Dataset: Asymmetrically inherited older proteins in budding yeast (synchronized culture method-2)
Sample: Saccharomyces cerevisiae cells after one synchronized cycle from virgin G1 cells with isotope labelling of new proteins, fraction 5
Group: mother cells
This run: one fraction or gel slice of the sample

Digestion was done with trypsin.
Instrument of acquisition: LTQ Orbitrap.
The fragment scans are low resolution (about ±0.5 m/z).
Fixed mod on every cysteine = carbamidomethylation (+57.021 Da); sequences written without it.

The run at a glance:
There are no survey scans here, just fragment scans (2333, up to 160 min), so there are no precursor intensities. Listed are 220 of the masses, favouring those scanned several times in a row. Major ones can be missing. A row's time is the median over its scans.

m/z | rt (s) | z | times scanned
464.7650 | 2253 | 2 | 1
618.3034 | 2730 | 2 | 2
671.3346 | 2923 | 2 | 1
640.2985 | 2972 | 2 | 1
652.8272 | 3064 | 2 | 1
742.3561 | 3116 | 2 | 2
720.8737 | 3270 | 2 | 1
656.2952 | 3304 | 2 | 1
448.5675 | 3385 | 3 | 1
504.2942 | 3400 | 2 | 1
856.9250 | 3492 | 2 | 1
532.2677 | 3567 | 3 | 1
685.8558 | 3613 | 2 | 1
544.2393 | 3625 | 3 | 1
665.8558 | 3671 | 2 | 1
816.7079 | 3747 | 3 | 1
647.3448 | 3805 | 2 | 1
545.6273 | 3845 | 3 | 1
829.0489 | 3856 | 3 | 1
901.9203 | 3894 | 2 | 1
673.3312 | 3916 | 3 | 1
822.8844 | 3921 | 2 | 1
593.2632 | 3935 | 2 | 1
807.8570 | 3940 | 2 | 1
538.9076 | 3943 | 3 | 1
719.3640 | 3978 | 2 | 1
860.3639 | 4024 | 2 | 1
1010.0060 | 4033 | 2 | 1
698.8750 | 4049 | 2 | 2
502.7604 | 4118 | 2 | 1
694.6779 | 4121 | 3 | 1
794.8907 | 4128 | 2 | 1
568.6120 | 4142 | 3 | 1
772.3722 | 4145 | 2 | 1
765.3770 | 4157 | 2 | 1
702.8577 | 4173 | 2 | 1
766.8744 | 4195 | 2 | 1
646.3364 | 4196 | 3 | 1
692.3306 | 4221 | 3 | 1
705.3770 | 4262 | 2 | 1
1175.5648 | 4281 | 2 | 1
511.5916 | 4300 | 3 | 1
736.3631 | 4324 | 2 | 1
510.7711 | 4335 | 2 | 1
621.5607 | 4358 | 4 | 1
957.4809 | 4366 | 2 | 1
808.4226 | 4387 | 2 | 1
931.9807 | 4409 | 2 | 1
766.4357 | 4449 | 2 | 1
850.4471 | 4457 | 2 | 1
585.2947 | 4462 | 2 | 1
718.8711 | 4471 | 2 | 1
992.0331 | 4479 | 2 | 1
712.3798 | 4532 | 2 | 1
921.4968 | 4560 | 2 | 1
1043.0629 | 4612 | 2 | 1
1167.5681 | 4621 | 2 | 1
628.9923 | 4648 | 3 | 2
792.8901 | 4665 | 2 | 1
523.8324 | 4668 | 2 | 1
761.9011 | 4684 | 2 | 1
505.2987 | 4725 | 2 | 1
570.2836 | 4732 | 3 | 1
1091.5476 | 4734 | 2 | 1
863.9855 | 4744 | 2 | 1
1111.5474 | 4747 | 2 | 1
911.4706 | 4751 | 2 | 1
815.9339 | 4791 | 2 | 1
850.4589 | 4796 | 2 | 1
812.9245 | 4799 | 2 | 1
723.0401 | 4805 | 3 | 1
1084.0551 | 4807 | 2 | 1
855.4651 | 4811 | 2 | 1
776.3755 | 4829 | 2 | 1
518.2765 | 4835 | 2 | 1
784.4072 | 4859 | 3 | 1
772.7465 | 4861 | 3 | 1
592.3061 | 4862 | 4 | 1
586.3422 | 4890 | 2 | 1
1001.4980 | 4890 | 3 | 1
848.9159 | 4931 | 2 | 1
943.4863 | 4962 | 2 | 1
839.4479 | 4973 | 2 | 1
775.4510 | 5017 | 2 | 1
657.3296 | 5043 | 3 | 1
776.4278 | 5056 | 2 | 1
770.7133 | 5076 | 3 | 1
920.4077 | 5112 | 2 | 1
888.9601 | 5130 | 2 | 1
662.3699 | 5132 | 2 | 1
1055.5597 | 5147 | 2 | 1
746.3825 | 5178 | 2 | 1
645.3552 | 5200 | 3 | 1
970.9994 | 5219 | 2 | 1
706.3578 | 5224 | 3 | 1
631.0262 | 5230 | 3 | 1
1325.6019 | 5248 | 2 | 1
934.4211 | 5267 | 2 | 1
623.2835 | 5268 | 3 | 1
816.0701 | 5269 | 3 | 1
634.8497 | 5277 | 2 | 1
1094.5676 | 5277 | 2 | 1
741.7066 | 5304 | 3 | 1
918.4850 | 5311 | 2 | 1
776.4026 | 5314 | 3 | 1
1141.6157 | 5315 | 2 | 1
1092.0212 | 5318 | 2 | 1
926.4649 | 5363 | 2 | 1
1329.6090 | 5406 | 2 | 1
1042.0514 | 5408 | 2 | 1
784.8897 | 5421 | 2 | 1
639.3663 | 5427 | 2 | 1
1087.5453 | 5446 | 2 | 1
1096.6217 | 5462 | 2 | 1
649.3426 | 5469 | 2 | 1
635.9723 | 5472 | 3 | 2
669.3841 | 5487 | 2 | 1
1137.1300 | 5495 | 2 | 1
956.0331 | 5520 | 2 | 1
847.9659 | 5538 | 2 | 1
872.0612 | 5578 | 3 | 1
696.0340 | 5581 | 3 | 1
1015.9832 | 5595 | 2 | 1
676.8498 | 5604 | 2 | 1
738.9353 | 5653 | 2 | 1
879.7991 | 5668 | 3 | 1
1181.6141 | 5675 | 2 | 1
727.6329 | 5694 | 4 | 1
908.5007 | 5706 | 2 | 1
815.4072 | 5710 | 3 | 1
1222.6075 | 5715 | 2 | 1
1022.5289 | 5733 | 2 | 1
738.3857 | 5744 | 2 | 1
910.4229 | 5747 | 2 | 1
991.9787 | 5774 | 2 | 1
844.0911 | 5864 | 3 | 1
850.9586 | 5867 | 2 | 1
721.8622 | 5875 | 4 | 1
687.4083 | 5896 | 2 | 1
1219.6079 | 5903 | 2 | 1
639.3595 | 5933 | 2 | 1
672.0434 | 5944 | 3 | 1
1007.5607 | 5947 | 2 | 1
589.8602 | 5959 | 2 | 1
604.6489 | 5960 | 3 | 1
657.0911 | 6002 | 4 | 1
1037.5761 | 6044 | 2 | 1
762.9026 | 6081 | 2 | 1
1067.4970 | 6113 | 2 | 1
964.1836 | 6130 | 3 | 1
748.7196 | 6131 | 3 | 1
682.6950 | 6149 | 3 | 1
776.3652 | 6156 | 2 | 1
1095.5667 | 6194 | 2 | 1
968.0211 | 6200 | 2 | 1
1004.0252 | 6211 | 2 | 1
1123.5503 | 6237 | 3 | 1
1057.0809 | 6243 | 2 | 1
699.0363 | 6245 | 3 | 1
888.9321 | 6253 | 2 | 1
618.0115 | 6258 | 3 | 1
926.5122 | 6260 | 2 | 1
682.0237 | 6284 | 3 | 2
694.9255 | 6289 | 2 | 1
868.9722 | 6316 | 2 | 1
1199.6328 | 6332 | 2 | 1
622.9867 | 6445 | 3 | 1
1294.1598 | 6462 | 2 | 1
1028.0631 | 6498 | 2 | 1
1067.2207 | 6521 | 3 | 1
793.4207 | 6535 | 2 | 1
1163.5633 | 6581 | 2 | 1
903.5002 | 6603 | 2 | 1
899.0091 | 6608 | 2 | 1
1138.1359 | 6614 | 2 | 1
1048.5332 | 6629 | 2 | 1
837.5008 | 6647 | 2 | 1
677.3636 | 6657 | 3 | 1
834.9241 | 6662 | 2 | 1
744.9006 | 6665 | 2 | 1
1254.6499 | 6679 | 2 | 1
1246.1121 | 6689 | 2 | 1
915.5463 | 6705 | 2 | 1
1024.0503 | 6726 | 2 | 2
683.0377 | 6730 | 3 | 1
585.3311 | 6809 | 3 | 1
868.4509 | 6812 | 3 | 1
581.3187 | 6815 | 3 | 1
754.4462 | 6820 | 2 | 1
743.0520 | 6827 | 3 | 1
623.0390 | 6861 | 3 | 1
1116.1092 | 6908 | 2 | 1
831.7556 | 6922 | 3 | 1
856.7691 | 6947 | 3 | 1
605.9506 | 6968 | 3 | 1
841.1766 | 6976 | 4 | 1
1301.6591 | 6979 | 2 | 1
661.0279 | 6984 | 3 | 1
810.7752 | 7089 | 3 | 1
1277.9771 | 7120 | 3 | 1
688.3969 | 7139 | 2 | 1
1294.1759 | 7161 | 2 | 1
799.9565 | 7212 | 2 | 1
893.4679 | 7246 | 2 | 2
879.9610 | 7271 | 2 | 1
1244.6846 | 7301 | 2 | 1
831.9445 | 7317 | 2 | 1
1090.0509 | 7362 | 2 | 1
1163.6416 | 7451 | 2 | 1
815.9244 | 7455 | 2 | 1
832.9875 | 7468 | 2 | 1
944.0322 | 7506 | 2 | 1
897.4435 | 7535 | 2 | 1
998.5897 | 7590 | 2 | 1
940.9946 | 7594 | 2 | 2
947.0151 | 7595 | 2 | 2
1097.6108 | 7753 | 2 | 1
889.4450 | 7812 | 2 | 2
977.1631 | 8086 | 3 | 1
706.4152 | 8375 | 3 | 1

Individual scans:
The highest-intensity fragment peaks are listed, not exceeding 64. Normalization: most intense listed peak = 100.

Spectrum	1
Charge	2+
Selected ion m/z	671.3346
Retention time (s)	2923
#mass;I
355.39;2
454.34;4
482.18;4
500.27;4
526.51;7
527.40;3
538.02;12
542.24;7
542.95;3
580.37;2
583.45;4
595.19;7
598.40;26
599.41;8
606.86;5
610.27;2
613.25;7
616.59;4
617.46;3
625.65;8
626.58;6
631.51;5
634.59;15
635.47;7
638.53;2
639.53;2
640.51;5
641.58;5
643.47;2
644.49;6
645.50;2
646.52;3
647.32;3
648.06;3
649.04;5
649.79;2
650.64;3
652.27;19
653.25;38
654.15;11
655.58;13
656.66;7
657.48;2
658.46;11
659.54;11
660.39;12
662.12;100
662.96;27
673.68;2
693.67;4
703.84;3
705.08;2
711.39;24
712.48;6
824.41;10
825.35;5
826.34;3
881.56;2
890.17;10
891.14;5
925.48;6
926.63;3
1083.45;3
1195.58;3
First choice: EESATLGAEVAHK
Confidence in the match: 99%
Interpreted peaks: 454.34: y4 | 583.45: y5 | 711.39: y7 | 824.41: y8 | 925.48: y9 | 1083.45: y11 | 500.27: b5-H2O | 613.25: b6-H2O | 662.12: precursor-H2O^2+ | 712.48: y7 M+1 | 825.35: y8 M+1 | 926.63: y9 M+1

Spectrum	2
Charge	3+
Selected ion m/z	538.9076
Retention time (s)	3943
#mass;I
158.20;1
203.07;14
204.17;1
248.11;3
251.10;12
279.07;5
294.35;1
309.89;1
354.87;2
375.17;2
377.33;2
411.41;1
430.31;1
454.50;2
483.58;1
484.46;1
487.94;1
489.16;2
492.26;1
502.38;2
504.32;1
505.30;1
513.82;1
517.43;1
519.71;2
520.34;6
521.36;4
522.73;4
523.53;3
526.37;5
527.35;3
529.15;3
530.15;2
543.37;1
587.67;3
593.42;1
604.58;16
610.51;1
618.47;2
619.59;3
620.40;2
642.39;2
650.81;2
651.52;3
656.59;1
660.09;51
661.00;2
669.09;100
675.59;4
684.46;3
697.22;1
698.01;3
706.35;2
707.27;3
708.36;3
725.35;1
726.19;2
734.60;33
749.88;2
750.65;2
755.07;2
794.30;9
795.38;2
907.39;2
First choice: FMEYHISNTDETK
Confidence in the match: 99%
Interpreted peaks: 248.11: y2 | 707.27: y6 | 794.30: y7 | 907.39: y8 | 522.73: y9^2+ | 604.58: y10^2+ | 669.09: y11^2+ | 279.07: b2 | 708.36: b5 | 684.46: b11^2+ | 251.10: a2 | 734.60: y12^2+ or b12^2+ | 795.38: y7 M+1

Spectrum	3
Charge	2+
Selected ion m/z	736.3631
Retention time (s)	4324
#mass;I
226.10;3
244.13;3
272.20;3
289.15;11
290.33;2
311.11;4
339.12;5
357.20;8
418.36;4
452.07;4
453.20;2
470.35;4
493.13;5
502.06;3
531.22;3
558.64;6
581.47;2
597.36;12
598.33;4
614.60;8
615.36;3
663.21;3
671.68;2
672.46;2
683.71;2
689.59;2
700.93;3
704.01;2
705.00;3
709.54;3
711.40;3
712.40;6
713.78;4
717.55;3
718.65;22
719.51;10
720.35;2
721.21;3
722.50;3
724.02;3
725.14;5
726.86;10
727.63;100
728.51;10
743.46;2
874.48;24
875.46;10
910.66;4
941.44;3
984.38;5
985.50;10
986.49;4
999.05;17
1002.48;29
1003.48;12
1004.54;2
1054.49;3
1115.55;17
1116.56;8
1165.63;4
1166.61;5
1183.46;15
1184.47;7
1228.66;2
First choice: ENILQNPDMEIR
Confidence in the match: 99%
Interpreted peaks: 874.48: y7 | 1002.48: y8 | 1115.55: y9 | 1228.66: y10 | 244.13: b2 | 357.20: b3 | 470.35: b4 | 598.33: b5 | 712.40: b6 | 531.22: y4-NH3 | 984.38: y8-H2O | 985.50: y8-NH3 | 226.10: b2-H2O | 339.12: b3-H2O | 453.20: b4-NH3 | 1166.61: b10-H2O | 727.63: precursor-H2O^2+ | 875.46: y7 M+1 | 986.49: y8-NH3 M+1 | 1003.48: y8 M+1 | 1116.56: y9 M+1

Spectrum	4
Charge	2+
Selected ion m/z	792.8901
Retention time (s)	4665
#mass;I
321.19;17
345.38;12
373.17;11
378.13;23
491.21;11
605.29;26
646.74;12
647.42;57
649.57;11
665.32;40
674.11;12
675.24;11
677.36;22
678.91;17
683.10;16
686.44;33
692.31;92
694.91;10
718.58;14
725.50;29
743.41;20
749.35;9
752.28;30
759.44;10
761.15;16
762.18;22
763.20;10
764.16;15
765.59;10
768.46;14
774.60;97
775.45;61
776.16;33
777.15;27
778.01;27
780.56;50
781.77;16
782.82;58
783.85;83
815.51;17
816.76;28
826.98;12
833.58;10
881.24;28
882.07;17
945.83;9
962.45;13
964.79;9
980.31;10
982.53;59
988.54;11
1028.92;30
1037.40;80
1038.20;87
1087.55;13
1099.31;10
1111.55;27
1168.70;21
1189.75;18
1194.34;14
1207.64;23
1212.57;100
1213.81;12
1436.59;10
First choice: TTGITETEFNIGSSK
Confidence in the match: 99%
Interpreted peaks: 321.19: y3 | 378.13: y4 | 491.21: y5 | 605.29: y6 | 752.28: y7 | 881.24: y8 | 982.53: y9 | 1111.55: y10 | 1212.57: y11 | 692.31: y13^2+ | 373.17: b4 | 980.31: b9 | 1207.64: b11 | 815.51: b8-H2O | 962.45: b9-H2O | 783.85: precursor-H2O^2+ | 882.07: y8 M+1

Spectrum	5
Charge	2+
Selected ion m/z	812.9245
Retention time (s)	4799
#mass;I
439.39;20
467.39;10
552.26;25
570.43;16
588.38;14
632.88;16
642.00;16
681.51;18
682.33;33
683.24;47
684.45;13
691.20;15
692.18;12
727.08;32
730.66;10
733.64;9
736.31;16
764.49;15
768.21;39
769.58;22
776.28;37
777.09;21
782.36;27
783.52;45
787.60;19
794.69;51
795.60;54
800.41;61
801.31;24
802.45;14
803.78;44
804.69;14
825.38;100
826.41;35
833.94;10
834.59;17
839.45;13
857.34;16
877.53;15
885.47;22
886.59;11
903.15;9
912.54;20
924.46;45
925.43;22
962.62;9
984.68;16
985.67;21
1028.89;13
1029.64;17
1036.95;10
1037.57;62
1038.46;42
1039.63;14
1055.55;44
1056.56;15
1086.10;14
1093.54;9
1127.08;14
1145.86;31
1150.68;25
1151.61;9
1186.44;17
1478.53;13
First choice: TGQSTILVGSEIYEK
Confidence in the match: 99%
Interpreted peaks: 552.26: y4 | 768.21: y6 | 825.38: y7 | 924.46: y8 | 1037.57: y9 | 1150.68: y10 | 588.38: b6 | 800.41: b8 | 857.34: b9 | 782.36: b8-H2O | 839.45: b9-H2O | 1055.55: b11-H2O | 803.78: precursor-H2O^2+ | 801.31: b8 M+1 | 826.41: y7 M+1 | 925.43: y8 M+1 | 1038.46: y9 M+1 | 1056.56: b11-H2O M+1 | 1151.61: y10 M+1

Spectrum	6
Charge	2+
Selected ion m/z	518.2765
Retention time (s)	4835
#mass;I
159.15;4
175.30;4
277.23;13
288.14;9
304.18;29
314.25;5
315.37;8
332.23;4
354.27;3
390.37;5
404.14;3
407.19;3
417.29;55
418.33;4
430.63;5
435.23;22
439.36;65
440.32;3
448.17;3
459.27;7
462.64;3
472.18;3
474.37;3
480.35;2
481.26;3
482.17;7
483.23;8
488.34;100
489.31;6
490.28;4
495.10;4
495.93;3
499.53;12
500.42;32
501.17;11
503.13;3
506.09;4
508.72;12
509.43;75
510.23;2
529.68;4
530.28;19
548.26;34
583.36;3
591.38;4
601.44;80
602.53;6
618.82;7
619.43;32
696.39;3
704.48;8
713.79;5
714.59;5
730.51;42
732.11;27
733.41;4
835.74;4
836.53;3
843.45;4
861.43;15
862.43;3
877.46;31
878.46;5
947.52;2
First choice: ASFELAIER
Confidence in the match: 99%
Interpreted peaks: 175.30: y1 | 304.18: y2 | 417.29: y3 | 488.34: y4 | 601.44: y5 | 730.51: y6 | 877.46: y7 | 439.36: y7^2+ | 159.15: b2 | 435.23: b4 | 548.26: b5 | 619.43: b6 | 861.43: b8 | 583.36: y5-H2O | 947.52: y8-NH3 | 288.14: b3-H2O | 530.28: b5-H2O | 843.45: b8-H2O | 407.19: a4 | 591.38: a6 | 704.48: a7 | 509.43: precursor-H2O^2+ | 418.33: y3 M+1 | 489.31: y4 M+1 | 602.53: y5 M+1 | 862.43: b8 M+1 | 878.46: y7 M+1

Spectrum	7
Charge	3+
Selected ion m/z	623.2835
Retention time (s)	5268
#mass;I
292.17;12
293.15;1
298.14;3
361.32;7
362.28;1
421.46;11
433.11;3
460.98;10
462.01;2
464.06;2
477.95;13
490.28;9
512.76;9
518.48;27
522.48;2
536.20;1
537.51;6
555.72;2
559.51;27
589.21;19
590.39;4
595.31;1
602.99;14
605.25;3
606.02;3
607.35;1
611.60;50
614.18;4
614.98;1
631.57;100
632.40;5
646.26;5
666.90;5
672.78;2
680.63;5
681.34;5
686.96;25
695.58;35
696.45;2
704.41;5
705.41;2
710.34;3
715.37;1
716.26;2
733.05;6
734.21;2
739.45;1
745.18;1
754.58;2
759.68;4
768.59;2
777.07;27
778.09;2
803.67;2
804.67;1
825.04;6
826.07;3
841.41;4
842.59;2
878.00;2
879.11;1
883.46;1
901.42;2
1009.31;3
First choice: EWYQGSYIHDVEWR
Confidence in the match: 99%
Interpreted peaks: 361.32: y2 | 490.28: y3 | 704.41: y5 | 841.41: y6 | 477.95: y7^2+ | 559.51: y8^2+ | 602.99: y9^2+ | 631.57: y10^2+ | 695.58: y11^2+ | 777.07: y12^2+ | 518.48: y12^3+ | 754.58: b12^2+ | 298.14: b2-H2O | 646.26: b5-H2O | 421.46: y6^2+ or y10^3+ | 589.21: y4 or b4-H2O | 362.28: y2 M+1 | 705.41: y5 M+1 | 842.59: y6 M+1

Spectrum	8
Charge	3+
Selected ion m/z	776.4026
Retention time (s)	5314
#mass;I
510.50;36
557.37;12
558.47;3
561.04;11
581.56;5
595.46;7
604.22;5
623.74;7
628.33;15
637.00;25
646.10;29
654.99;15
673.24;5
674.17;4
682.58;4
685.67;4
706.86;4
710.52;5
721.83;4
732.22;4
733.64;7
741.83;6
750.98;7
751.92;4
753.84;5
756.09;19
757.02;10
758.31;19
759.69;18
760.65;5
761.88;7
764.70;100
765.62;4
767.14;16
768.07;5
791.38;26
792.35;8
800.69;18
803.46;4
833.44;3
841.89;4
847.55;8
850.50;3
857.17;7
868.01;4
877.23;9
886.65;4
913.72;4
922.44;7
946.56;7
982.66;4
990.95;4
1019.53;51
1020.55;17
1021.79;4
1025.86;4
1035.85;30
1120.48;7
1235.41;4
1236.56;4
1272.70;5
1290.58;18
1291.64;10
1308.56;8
First choice: EKDELLHVQDTPMYAPISLK
Confidence in the match: 99%
Interpreted peaks: 557.37: y5 | 628.33: y6 | 791.38: y7 | 922.44: y8 | 1019.53: y9 | 510.50: y9^2+ | 1120.48: y10 | 561.04: y10^2+ | 800.69: y14^2+ | 1035.85: y18^2+ | 604.22: b10^2+ | 1308.56: b11 | 654.99: b11^2+ | 850.50: b14^2+ | 990.95: b17^2+ | 1290.58: b11-H2O | 558.47: y5 M+1 | 792.35: y7 M+1 | 1020.55: y9 M+1 | 1291.64: b11-H2O M+1

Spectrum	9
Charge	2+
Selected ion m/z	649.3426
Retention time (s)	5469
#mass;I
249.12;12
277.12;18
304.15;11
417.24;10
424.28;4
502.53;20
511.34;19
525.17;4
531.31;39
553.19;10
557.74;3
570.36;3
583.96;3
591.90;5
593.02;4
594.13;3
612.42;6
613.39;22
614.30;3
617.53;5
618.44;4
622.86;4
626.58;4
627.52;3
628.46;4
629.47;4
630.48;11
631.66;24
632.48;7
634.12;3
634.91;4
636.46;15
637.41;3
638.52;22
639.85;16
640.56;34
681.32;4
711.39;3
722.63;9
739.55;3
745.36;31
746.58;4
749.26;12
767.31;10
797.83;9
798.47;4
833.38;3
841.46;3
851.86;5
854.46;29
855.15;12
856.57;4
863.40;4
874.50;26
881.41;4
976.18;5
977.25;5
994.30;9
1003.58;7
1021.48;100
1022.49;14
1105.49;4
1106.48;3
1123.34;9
First choice: LYFETINLER
Confidence in the match: 99%
Interpreted peaks: 304.15: y2 | 417.24: y3 | 531.31: y4 | 745.36: y6 | 874.50: y7 | 1021.48: y8 | 511.34: y8^2+ | 277.12: b2 | 424.28: b3 | 553.19: b4 | 767.31: b6 | 881.41: b7 | 1003.58: y8-H2O | 749.26: b6-H2O | 863.40: b7-H2O | 1105.49: b9-H2O | 249.12: a2 | 525.17: a4 | 640.56: precursor-H2O^2+ | 1022.49: y8 M+1

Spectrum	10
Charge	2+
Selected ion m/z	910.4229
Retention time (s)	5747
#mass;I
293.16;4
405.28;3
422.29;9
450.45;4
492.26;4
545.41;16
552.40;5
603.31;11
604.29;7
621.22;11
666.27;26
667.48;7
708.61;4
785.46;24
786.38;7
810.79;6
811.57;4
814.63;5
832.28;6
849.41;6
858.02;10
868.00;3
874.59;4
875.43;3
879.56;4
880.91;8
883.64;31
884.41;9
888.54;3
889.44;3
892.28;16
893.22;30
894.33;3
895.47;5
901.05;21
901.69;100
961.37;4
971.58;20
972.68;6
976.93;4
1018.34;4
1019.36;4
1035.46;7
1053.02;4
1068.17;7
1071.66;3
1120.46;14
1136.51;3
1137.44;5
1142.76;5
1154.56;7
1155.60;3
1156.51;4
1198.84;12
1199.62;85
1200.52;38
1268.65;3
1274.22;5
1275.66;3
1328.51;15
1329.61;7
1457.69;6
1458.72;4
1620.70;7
First choice: QAYEEPMWLNFNGSK[Label:13C(6)]
Confidence in the match: 90%
Interpreted peaks: 785.46: y7 | 971.58: y8 | 1199.62: y10 | 1328.51: y11 | 1457.69: y12 | 1620.70: y13 | 492.26: b4 | 621.22: b5 | 849.41: b7 | 1035.46: b8 | 603.31: b5-H2O | 832.28: b7-NH3 | 1018.34: b8-NH3 | 1120.46: a9 | 901.69: precursor-H2O^2+ | 786.38: y7 M+1 | 972.68: y8 M+1 | 1200.52: y10 M+1 | 1329.61: y11 M+1 | 1458.72: y12 M+1

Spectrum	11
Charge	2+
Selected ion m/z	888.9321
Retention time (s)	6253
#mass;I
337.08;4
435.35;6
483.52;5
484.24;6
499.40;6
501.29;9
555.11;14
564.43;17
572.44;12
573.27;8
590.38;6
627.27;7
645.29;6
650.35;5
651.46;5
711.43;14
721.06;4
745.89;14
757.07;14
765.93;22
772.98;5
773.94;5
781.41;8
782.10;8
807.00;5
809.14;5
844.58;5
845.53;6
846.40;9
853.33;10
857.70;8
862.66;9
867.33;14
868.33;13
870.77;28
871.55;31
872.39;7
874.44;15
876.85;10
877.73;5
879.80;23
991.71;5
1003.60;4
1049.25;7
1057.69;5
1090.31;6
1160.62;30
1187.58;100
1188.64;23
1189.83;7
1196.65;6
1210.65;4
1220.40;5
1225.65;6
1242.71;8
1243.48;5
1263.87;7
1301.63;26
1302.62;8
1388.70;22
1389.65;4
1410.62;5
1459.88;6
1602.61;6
First choice: FVAASNPSEYFEFIR
Confidence in the match: 99%
Interpreted peaks: 435.35: y3 | 564.43: y4 | 711.43: y5 | 874.44: y6 | 1003.60: y7 | 1187.58: y9 | 1301.63: y10 | 651.46: y10^2+ | 1388.70: y11 | 765.93: y13^2+ | 590.38: b6 | 757.07: y13-H2O^2+ | 572.44: b6-H2O | 1196.65: b11-NH3 | 879.80: precursor-H2O^2+ | 1188.64: y9 M+1 | 1302.62: y10 M+1 | 1389.65: y11 M+1

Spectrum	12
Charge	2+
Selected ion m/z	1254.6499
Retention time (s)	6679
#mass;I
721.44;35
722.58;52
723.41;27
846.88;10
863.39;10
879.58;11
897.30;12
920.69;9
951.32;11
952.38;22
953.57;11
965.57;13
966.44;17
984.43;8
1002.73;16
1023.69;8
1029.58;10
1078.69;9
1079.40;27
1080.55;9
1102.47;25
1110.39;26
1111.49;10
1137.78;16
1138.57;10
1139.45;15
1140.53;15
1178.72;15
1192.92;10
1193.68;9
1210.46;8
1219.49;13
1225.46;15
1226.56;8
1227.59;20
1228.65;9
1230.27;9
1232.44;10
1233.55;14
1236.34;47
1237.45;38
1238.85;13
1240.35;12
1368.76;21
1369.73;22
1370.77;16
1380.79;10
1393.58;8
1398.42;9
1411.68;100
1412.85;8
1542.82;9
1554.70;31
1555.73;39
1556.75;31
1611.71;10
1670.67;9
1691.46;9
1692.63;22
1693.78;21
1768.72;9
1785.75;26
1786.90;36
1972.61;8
First choice: AINAVVISESLPGFSAGETSGFLNK
Confidence in the match: 90%
Interpreted peaks: 952.38: y9 | 1023.69: y10 | 1110.39: y11 | 1411.68: y14 | 1611.71: y16 | 897.30: b9 | 984.43: b10 | 1393.58: y14-H2O | 879.58: b9-H2O | 966.44: b10-H2O | 1079.40: b11-H2O | 1233.55: b13-H2O | 1380.79: b14-H2O | 953.57: y9 M+1 | 1111.49: y11 M+1 | 1412.85: y14 M+1

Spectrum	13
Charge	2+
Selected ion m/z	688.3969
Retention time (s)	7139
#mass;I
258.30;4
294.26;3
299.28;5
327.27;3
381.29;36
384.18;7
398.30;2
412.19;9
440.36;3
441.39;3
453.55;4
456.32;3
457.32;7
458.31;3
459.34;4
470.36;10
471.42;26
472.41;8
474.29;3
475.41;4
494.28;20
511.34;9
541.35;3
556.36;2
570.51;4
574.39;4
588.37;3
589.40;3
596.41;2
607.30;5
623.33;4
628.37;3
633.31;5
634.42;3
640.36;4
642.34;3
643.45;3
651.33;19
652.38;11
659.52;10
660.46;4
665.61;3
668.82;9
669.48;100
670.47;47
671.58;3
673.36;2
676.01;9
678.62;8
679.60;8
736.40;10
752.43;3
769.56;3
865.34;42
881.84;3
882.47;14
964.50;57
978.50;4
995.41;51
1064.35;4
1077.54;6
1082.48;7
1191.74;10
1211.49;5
First choice: IANIVEEIISFK
Confidence in the match: 99%
Interpreted peaks: 294.26: y2 | 381.29: y3 | 607.30: y5 | 736.40: y6 | 865.34: y7 | 964.50: y8 | 1077.54: y9 | 1191.74: y10 | 596.41: y10^2+ | 299.28: b3 | 412.19: b4 | 511.34: b5 | 640.36: b6 | 882.47: b8 | 995.41: b9 | 1082.48: b10 | 623.33: b6-NH3 | 752.43: b7-NH3 | 978.50: b9-NH3 | 384.18: a4 | 494.28: y4 or b5-NH3 | 679.60: precursor-H2O^2+

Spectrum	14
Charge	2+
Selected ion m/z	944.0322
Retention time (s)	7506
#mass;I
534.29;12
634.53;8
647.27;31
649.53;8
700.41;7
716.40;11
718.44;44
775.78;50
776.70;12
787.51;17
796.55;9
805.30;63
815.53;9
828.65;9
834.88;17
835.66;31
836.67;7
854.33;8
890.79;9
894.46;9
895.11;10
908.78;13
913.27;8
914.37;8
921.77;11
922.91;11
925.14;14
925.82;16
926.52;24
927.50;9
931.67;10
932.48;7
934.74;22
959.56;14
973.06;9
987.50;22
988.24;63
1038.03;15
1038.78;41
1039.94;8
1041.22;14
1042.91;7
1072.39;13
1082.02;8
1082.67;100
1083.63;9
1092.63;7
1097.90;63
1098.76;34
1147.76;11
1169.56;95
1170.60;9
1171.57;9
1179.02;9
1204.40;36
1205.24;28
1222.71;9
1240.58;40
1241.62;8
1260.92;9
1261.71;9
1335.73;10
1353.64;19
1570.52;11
First choice: DALAYLASPAVVAASAVLGK
Confidence in the match: 90%
Interpreted peaks: 716.40: y8 | 815.53: y9 | 1082.67: y12 | 1169.56: y13 | 1240.58: y14 | 1353.64: y15 | 534.29: b5 | 647.27: b6 | 718.44: b7 | 805.30: b8 | 1072.39: b11 | 1171.57: b12 | 1222.71: y14-H2O | 1335.73: y15-H2O | 700.41: b7-H2O | 934.74: precursor-H2O^2+ | 1083.63: y12 M+1 | 1170.60: y13 M+1 | 1241.62: y14 M+1

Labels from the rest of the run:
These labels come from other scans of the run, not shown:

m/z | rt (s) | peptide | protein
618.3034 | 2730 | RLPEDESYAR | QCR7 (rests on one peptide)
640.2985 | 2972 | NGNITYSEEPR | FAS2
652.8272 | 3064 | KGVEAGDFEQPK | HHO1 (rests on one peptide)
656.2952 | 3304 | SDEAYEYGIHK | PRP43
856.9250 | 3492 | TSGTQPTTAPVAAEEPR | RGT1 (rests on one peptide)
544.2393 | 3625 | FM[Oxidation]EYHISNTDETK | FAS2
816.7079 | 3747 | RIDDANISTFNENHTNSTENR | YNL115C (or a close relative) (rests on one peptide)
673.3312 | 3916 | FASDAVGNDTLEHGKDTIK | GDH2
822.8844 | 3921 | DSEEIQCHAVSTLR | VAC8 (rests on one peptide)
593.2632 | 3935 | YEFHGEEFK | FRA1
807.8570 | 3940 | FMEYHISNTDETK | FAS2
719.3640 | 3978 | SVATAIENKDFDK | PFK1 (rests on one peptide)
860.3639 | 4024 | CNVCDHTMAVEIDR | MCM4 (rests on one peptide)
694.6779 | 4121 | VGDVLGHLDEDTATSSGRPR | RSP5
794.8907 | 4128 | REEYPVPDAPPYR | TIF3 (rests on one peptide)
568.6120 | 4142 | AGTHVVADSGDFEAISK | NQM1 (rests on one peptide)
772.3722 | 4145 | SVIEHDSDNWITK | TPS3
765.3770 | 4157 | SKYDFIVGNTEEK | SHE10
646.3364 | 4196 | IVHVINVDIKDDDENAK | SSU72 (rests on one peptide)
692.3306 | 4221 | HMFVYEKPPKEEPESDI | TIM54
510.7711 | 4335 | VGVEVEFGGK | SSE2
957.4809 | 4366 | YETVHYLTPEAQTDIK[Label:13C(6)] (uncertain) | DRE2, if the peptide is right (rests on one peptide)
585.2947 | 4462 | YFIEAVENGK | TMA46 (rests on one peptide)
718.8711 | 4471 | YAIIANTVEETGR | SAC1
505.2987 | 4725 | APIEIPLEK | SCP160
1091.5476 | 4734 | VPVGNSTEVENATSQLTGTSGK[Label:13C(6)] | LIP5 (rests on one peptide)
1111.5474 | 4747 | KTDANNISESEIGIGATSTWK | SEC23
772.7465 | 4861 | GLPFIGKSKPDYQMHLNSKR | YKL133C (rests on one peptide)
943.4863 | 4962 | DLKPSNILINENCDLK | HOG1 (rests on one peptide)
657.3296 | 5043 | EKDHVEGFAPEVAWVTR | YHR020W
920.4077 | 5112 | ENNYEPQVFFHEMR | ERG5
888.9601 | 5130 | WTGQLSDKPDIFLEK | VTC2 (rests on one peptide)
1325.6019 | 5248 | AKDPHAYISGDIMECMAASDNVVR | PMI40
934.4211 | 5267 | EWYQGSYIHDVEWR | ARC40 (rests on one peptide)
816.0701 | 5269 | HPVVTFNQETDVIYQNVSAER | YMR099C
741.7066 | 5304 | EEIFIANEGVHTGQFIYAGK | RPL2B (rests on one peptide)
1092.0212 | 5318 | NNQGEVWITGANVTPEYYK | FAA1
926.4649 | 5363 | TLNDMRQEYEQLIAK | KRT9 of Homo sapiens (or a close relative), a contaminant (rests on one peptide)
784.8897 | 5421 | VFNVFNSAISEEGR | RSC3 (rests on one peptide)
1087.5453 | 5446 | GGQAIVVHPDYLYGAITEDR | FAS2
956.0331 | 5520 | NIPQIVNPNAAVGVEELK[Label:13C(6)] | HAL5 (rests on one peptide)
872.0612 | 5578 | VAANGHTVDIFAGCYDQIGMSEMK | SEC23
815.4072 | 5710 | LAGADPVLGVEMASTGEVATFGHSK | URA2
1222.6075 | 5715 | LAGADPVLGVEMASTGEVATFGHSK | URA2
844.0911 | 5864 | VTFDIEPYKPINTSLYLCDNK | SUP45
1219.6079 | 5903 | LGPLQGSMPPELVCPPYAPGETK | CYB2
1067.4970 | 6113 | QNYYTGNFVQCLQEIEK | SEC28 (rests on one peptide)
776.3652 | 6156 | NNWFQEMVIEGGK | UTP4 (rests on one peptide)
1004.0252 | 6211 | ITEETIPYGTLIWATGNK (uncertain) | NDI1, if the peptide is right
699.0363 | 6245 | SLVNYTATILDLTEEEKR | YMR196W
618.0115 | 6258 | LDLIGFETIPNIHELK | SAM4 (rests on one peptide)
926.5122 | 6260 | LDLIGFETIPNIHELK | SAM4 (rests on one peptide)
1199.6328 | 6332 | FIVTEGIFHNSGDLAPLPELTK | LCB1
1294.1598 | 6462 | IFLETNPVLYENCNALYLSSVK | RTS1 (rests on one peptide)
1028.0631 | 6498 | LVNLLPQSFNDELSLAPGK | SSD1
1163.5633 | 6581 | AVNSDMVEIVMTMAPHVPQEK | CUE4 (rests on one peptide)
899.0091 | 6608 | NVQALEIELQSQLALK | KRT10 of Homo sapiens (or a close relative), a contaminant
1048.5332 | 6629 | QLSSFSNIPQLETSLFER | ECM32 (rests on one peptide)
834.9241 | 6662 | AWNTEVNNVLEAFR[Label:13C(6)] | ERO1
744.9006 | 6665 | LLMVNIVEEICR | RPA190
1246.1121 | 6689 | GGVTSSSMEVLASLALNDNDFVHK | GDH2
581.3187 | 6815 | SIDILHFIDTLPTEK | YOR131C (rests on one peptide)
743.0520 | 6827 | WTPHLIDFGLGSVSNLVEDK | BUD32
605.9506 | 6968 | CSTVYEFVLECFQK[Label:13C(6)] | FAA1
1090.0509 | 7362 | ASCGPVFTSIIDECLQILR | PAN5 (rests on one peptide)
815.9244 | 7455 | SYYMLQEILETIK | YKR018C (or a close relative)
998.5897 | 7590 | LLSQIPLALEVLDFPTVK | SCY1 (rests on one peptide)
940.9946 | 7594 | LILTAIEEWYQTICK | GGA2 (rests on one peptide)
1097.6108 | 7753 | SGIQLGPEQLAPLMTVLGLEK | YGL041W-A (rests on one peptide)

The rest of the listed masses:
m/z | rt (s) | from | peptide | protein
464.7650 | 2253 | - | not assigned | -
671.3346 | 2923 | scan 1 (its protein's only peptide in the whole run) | EESATLGAEVAHK | RSC8 (rests on one peptide)
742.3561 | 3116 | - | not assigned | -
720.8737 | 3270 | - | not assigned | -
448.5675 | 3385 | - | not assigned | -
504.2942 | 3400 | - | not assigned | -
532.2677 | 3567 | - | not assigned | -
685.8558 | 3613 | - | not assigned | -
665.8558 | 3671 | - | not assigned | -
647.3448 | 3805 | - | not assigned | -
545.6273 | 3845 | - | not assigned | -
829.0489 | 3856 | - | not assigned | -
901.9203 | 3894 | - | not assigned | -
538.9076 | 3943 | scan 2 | FMEYHISNTDETK | FAS2
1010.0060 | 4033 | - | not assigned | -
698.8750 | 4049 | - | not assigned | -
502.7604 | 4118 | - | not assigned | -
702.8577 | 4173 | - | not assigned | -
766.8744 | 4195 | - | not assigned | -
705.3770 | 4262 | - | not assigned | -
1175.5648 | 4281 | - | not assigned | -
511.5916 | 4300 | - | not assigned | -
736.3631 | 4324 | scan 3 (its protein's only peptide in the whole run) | ENILQNPDMEIR | SEC15 (rests on one peptide)
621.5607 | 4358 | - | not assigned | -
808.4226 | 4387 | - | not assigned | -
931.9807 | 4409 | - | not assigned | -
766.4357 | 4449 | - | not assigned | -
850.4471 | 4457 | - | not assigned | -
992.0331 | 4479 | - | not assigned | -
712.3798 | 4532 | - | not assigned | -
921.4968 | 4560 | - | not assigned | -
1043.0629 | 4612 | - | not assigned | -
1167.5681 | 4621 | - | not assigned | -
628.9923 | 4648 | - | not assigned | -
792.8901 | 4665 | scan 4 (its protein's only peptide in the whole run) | TTGITETEFNIGSSK | GPA1 (rests on one peptide)
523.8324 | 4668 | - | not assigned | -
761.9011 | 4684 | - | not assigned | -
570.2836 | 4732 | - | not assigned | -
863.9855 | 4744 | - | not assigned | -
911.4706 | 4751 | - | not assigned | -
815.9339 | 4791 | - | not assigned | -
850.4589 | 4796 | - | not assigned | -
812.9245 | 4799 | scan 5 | TGQSTILVGSEIYEK | CDC53
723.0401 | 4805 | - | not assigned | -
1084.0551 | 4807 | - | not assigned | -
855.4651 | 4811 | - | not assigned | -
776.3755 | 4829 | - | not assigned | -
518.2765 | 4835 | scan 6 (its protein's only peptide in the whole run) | ASFELAIER | IDP2 (rests on one peptide)
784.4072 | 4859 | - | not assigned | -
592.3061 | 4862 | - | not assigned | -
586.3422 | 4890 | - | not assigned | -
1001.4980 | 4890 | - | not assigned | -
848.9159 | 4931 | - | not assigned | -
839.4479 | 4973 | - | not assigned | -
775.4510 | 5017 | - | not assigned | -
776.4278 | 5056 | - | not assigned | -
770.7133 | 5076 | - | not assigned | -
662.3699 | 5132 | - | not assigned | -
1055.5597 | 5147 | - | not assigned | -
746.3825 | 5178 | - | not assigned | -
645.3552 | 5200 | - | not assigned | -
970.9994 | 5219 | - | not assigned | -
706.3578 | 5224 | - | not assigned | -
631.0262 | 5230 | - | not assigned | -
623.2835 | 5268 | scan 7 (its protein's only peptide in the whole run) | EWYQGSYIHDVEWR | ARC40 (rests on one peptide)
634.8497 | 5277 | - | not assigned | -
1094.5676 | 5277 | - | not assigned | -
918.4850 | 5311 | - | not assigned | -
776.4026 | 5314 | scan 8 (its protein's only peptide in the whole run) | EKDELLHVQDTPMYAPISLK | YTM1 (rests on one peptide)
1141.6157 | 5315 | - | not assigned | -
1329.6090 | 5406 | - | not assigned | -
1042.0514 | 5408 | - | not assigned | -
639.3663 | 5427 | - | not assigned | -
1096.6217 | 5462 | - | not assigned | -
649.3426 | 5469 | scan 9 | LYFETINLER | URA2
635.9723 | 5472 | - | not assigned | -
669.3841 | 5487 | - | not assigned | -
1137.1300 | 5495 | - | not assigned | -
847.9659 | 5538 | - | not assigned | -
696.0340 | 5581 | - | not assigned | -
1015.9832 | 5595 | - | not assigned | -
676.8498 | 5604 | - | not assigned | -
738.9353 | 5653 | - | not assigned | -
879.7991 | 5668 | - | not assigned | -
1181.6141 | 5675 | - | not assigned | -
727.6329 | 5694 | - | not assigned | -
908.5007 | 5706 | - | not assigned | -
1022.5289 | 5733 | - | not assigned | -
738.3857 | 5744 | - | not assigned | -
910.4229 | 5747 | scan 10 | QAYEEPMWLNFNGSK[Label:13C(6)] | TCB3
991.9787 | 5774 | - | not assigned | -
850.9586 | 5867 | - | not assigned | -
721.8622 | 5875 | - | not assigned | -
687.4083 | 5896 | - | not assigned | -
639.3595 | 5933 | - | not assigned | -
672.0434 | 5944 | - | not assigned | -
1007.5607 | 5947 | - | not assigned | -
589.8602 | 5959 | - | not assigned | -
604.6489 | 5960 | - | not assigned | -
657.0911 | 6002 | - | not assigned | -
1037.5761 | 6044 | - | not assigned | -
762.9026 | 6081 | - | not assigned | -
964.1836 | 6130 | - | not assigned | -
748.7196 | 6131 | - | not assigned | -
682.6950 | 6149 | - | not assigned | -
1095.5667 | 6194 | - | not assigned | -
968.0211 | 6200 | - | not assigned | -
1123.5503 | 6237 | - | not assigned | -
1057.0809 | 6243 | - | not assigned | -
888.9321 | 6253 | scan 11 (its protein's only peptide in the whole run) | FVAASNPSEYFEFIR | IRA2 (rests on one peptide)
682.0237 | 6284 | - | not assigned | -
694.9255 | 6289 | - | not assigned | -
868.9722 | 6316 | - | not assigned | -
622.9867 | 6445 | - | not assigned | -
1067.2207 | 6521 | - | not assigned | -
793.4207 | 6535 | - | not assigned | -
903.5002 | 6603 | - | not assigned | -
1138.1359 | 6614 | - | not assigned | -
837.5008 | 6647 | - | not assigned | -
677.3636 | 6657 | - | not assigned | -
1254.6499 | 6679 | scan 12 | AINAVVISESLPGFSAGETSGFLNK | MYO2
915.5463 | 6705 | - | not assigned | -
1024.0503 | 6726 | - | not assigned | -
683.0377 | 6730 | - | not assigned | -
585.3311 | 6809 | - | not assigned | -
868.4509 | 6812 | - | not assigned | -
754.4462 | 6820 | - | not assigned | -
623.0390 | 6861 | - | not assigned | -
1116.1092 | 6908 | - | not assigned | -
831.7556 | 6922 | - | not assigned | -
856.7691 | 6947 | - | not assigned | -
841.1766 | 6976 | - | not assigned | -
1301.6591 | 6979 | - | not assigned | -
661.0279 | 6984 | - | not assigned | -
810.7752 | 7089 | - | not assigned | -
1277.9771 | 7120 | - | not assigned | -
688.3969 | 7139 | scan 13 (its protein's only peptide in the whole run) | IANIVEEIISFK | CDC25 (rests on one peptide)
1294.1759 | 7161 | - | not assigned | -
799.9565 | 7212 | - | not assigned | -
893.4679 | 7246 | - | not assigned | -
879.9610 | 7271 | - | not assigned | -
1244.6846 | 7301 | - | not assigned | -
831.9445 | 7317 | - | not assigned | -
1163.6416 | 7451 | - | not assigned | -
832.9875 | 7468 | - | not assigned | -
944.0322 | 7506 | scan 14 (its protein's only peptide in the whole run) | DALAYLASPAVVAASAVLGK | LYS4 (rests on one peptide)
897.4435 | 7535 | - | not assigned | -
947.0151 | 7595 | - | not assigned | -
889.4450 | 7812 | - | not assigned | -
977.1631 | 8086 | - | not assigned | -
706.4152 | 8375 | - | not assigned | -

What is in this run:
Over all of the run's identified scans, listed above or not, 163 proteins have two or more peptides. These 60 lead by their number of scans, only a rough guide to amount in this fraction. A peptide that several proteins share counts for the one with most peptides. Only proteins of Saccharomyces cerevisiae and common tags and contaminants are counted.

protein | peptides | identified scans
Glyceraldehyde-3-phosphate dehydrogenase 3 (TDH3, P00359) | 5 | 52
Alcohol dehydrogenase 1 (ADH1, P00330) | 3 | 40
Elongation factor 3A (YEF3, P16521) | 8 | 37
ATP-dependent RNA helicase eIF4A (TIF1, P10081) | 3 | 22
Fatty acid synthase subunit alpha (FAS2, P19097) | 8 | 14
Elongation factor 1-alpha (TEF1, P02994) | 4 | 11
Triosephosphate isomerase (TPI1, P00942) | 3 | 10
Small ribosomal subunit protein uS9A (RPS16A, P0CX51) | 2 | 10
Acetyl-CoA carboxylase (ACC1, Q00955) | 8 | 9
Heat shock protein SSA1 (SSA1, P10591) | 7 | 9
Fatty acid synthase subunit beta (FAS1, P07149) | 5 | 8
Actin (ACT1, P60010) | 2 | 8
Valine--tRNA ligase, mitochondrial (VAS1, P07806) | 6 | 7
Elongation factor 2 (EFT1, P32324) | 5 | 7
Glucose-6-phosphate isomerase (PGI1, P12709) | 5 | 7
Long-chain-fatty-acid--CoA ligase 1 (FAA1, P30624) | 4 | 7
Alanine--tRNA ligase, mitochondrial (ALA1, P40825) | 4 | 7
Citrate synthase, mitochondrial (CIT1, P00890) | 4 | 7
Ribosome-associated molecular chaperone SSB2 (SSB2, P40150) (or a close relative) | 4 | 6
Protein transport protein SEC23 (SEC23, P15303) | 4 | 6
Multifunctional protein URA2 (URA2, P07259) | 4 | 6
Cytochrome b-c1 complex subunit Rieske, mitochondrial (RIP1, P08067) | 3 | 6
Small ribosomal subunit protein uS8A (RPS22A, P0C0W1) (or a close relative) | 3 | 6
Phenylalanine--tRNA ligase beta subunit (FRS1, P15624) | 3 | 6
Obg-like ATPase 1 (OLA1, P38219) | 2 | 6
Pyruvate decarboxylase isozyme 1 (PDC1, P06169) | 5 | 5
6-phosphogluconate dehydrogenase, decarboxylating 1 (GND1, P38720) | 4 | 5
Acetyl-CoA hydrolase (ACH1, P32316) | 4 | 5
eIF-2-alpha kinase activator GCN1 (GCN1, P33892) | 4 | 5
Clathrin heavy chain (CHC1, P22137) | 4 | 5
Coatomer subunit gamma (SEC21, P32074) | 3 | 5
NAD-specific glutamate dehydrogenase (GDH2, P33327) | 3 | 5
Glutamine--fructose-6-phosphate aminotransferase [isomerizing] (GFA1, P14742) | 3 | 5
Ketol-acid reductoisomerase, mitochondrial (ILV5, P06168) | 2 | 5
Serine--tRNA ligase, cytoplasmic (SES1, P07284) | 4 | 4
Heat shock protein 60, mitochondrial (HSP60, P19882) | 3 | 4
DNA-directed RNA polymerase I subunit RPA190 (RPA190, P10964) | 3 | 4
Glucose-6-phosphate 1-epimerase (YMR099C, Q03161) | 3 | 4
Importin subunit beta-4 (KAP123, P40069) | 3 | 4
Mannose-1-phosphate guanyltransferase (PSA1, P41940) | 3 | 4
UV excision repair protein RAD23 (RAD23, P32628) | 3 | 4
ATP phosphoribosyltransferase (HIS1, P00498) | 2 | 4
Hexokinase-2 (HXK2, P04807) | 2 | 4
Inosine-5'-monophosphate dehydrogenase 3 (IMD3, P50095) | 2 | 4
Polyadenylate-binding protein, cytoplasmic and nuclear (PAB1, P04147) | 2 | 4
Heat shock protein 78, mitochondrial (HSP78, P33416) | 2 | 4
Cystathionine gamma-lyase (CYS3, P31373) | 2 | 4
Keratin, type I cytoskeletal 10 (KRT10, P13645, Homo sapiens), a common contaminant | 2 | 4
V-type proton ATPase subunit B (VMA2, P16140) | 3 | 3
Fumarate hydratase, mitochondrial (FUM1, P08417) | 3 | 3
Aconitate hydratase, mitochondrial (ACO1, P19414) | 3 | 3
Rotenone-insensitive NADH-ubiquinone oxidoreductase, mitochondrial (NDI1, P32340) | 3 | 3
Leucine--tRNA ligase, cytoplasmic (CDC60, P26637) | 3 | 3
Exportin-1 (CRM1, P30822) | 3 | 3
Heat shock protein STI1 (STI1, P15705) | 3 | 3
Aldehyde dehydrogenase 5, mitochondrial (ALD5, P40047) | 3 | 3
Keratin, type II cytoskeletal 1 (KRT1, P04264, Homo sapiens), a common contaminant | 3 | 3
Ribonucleoside-diphosphate reductase large chain 1 (RNR1, P21524) | 2 | 3
Phosphatidylinositol-3-phosphatase SAC1 (SAC1, P32368) | 2 | 3
Pentafunctional AROM polypeptide (ARO1, P08566) | 2 | 3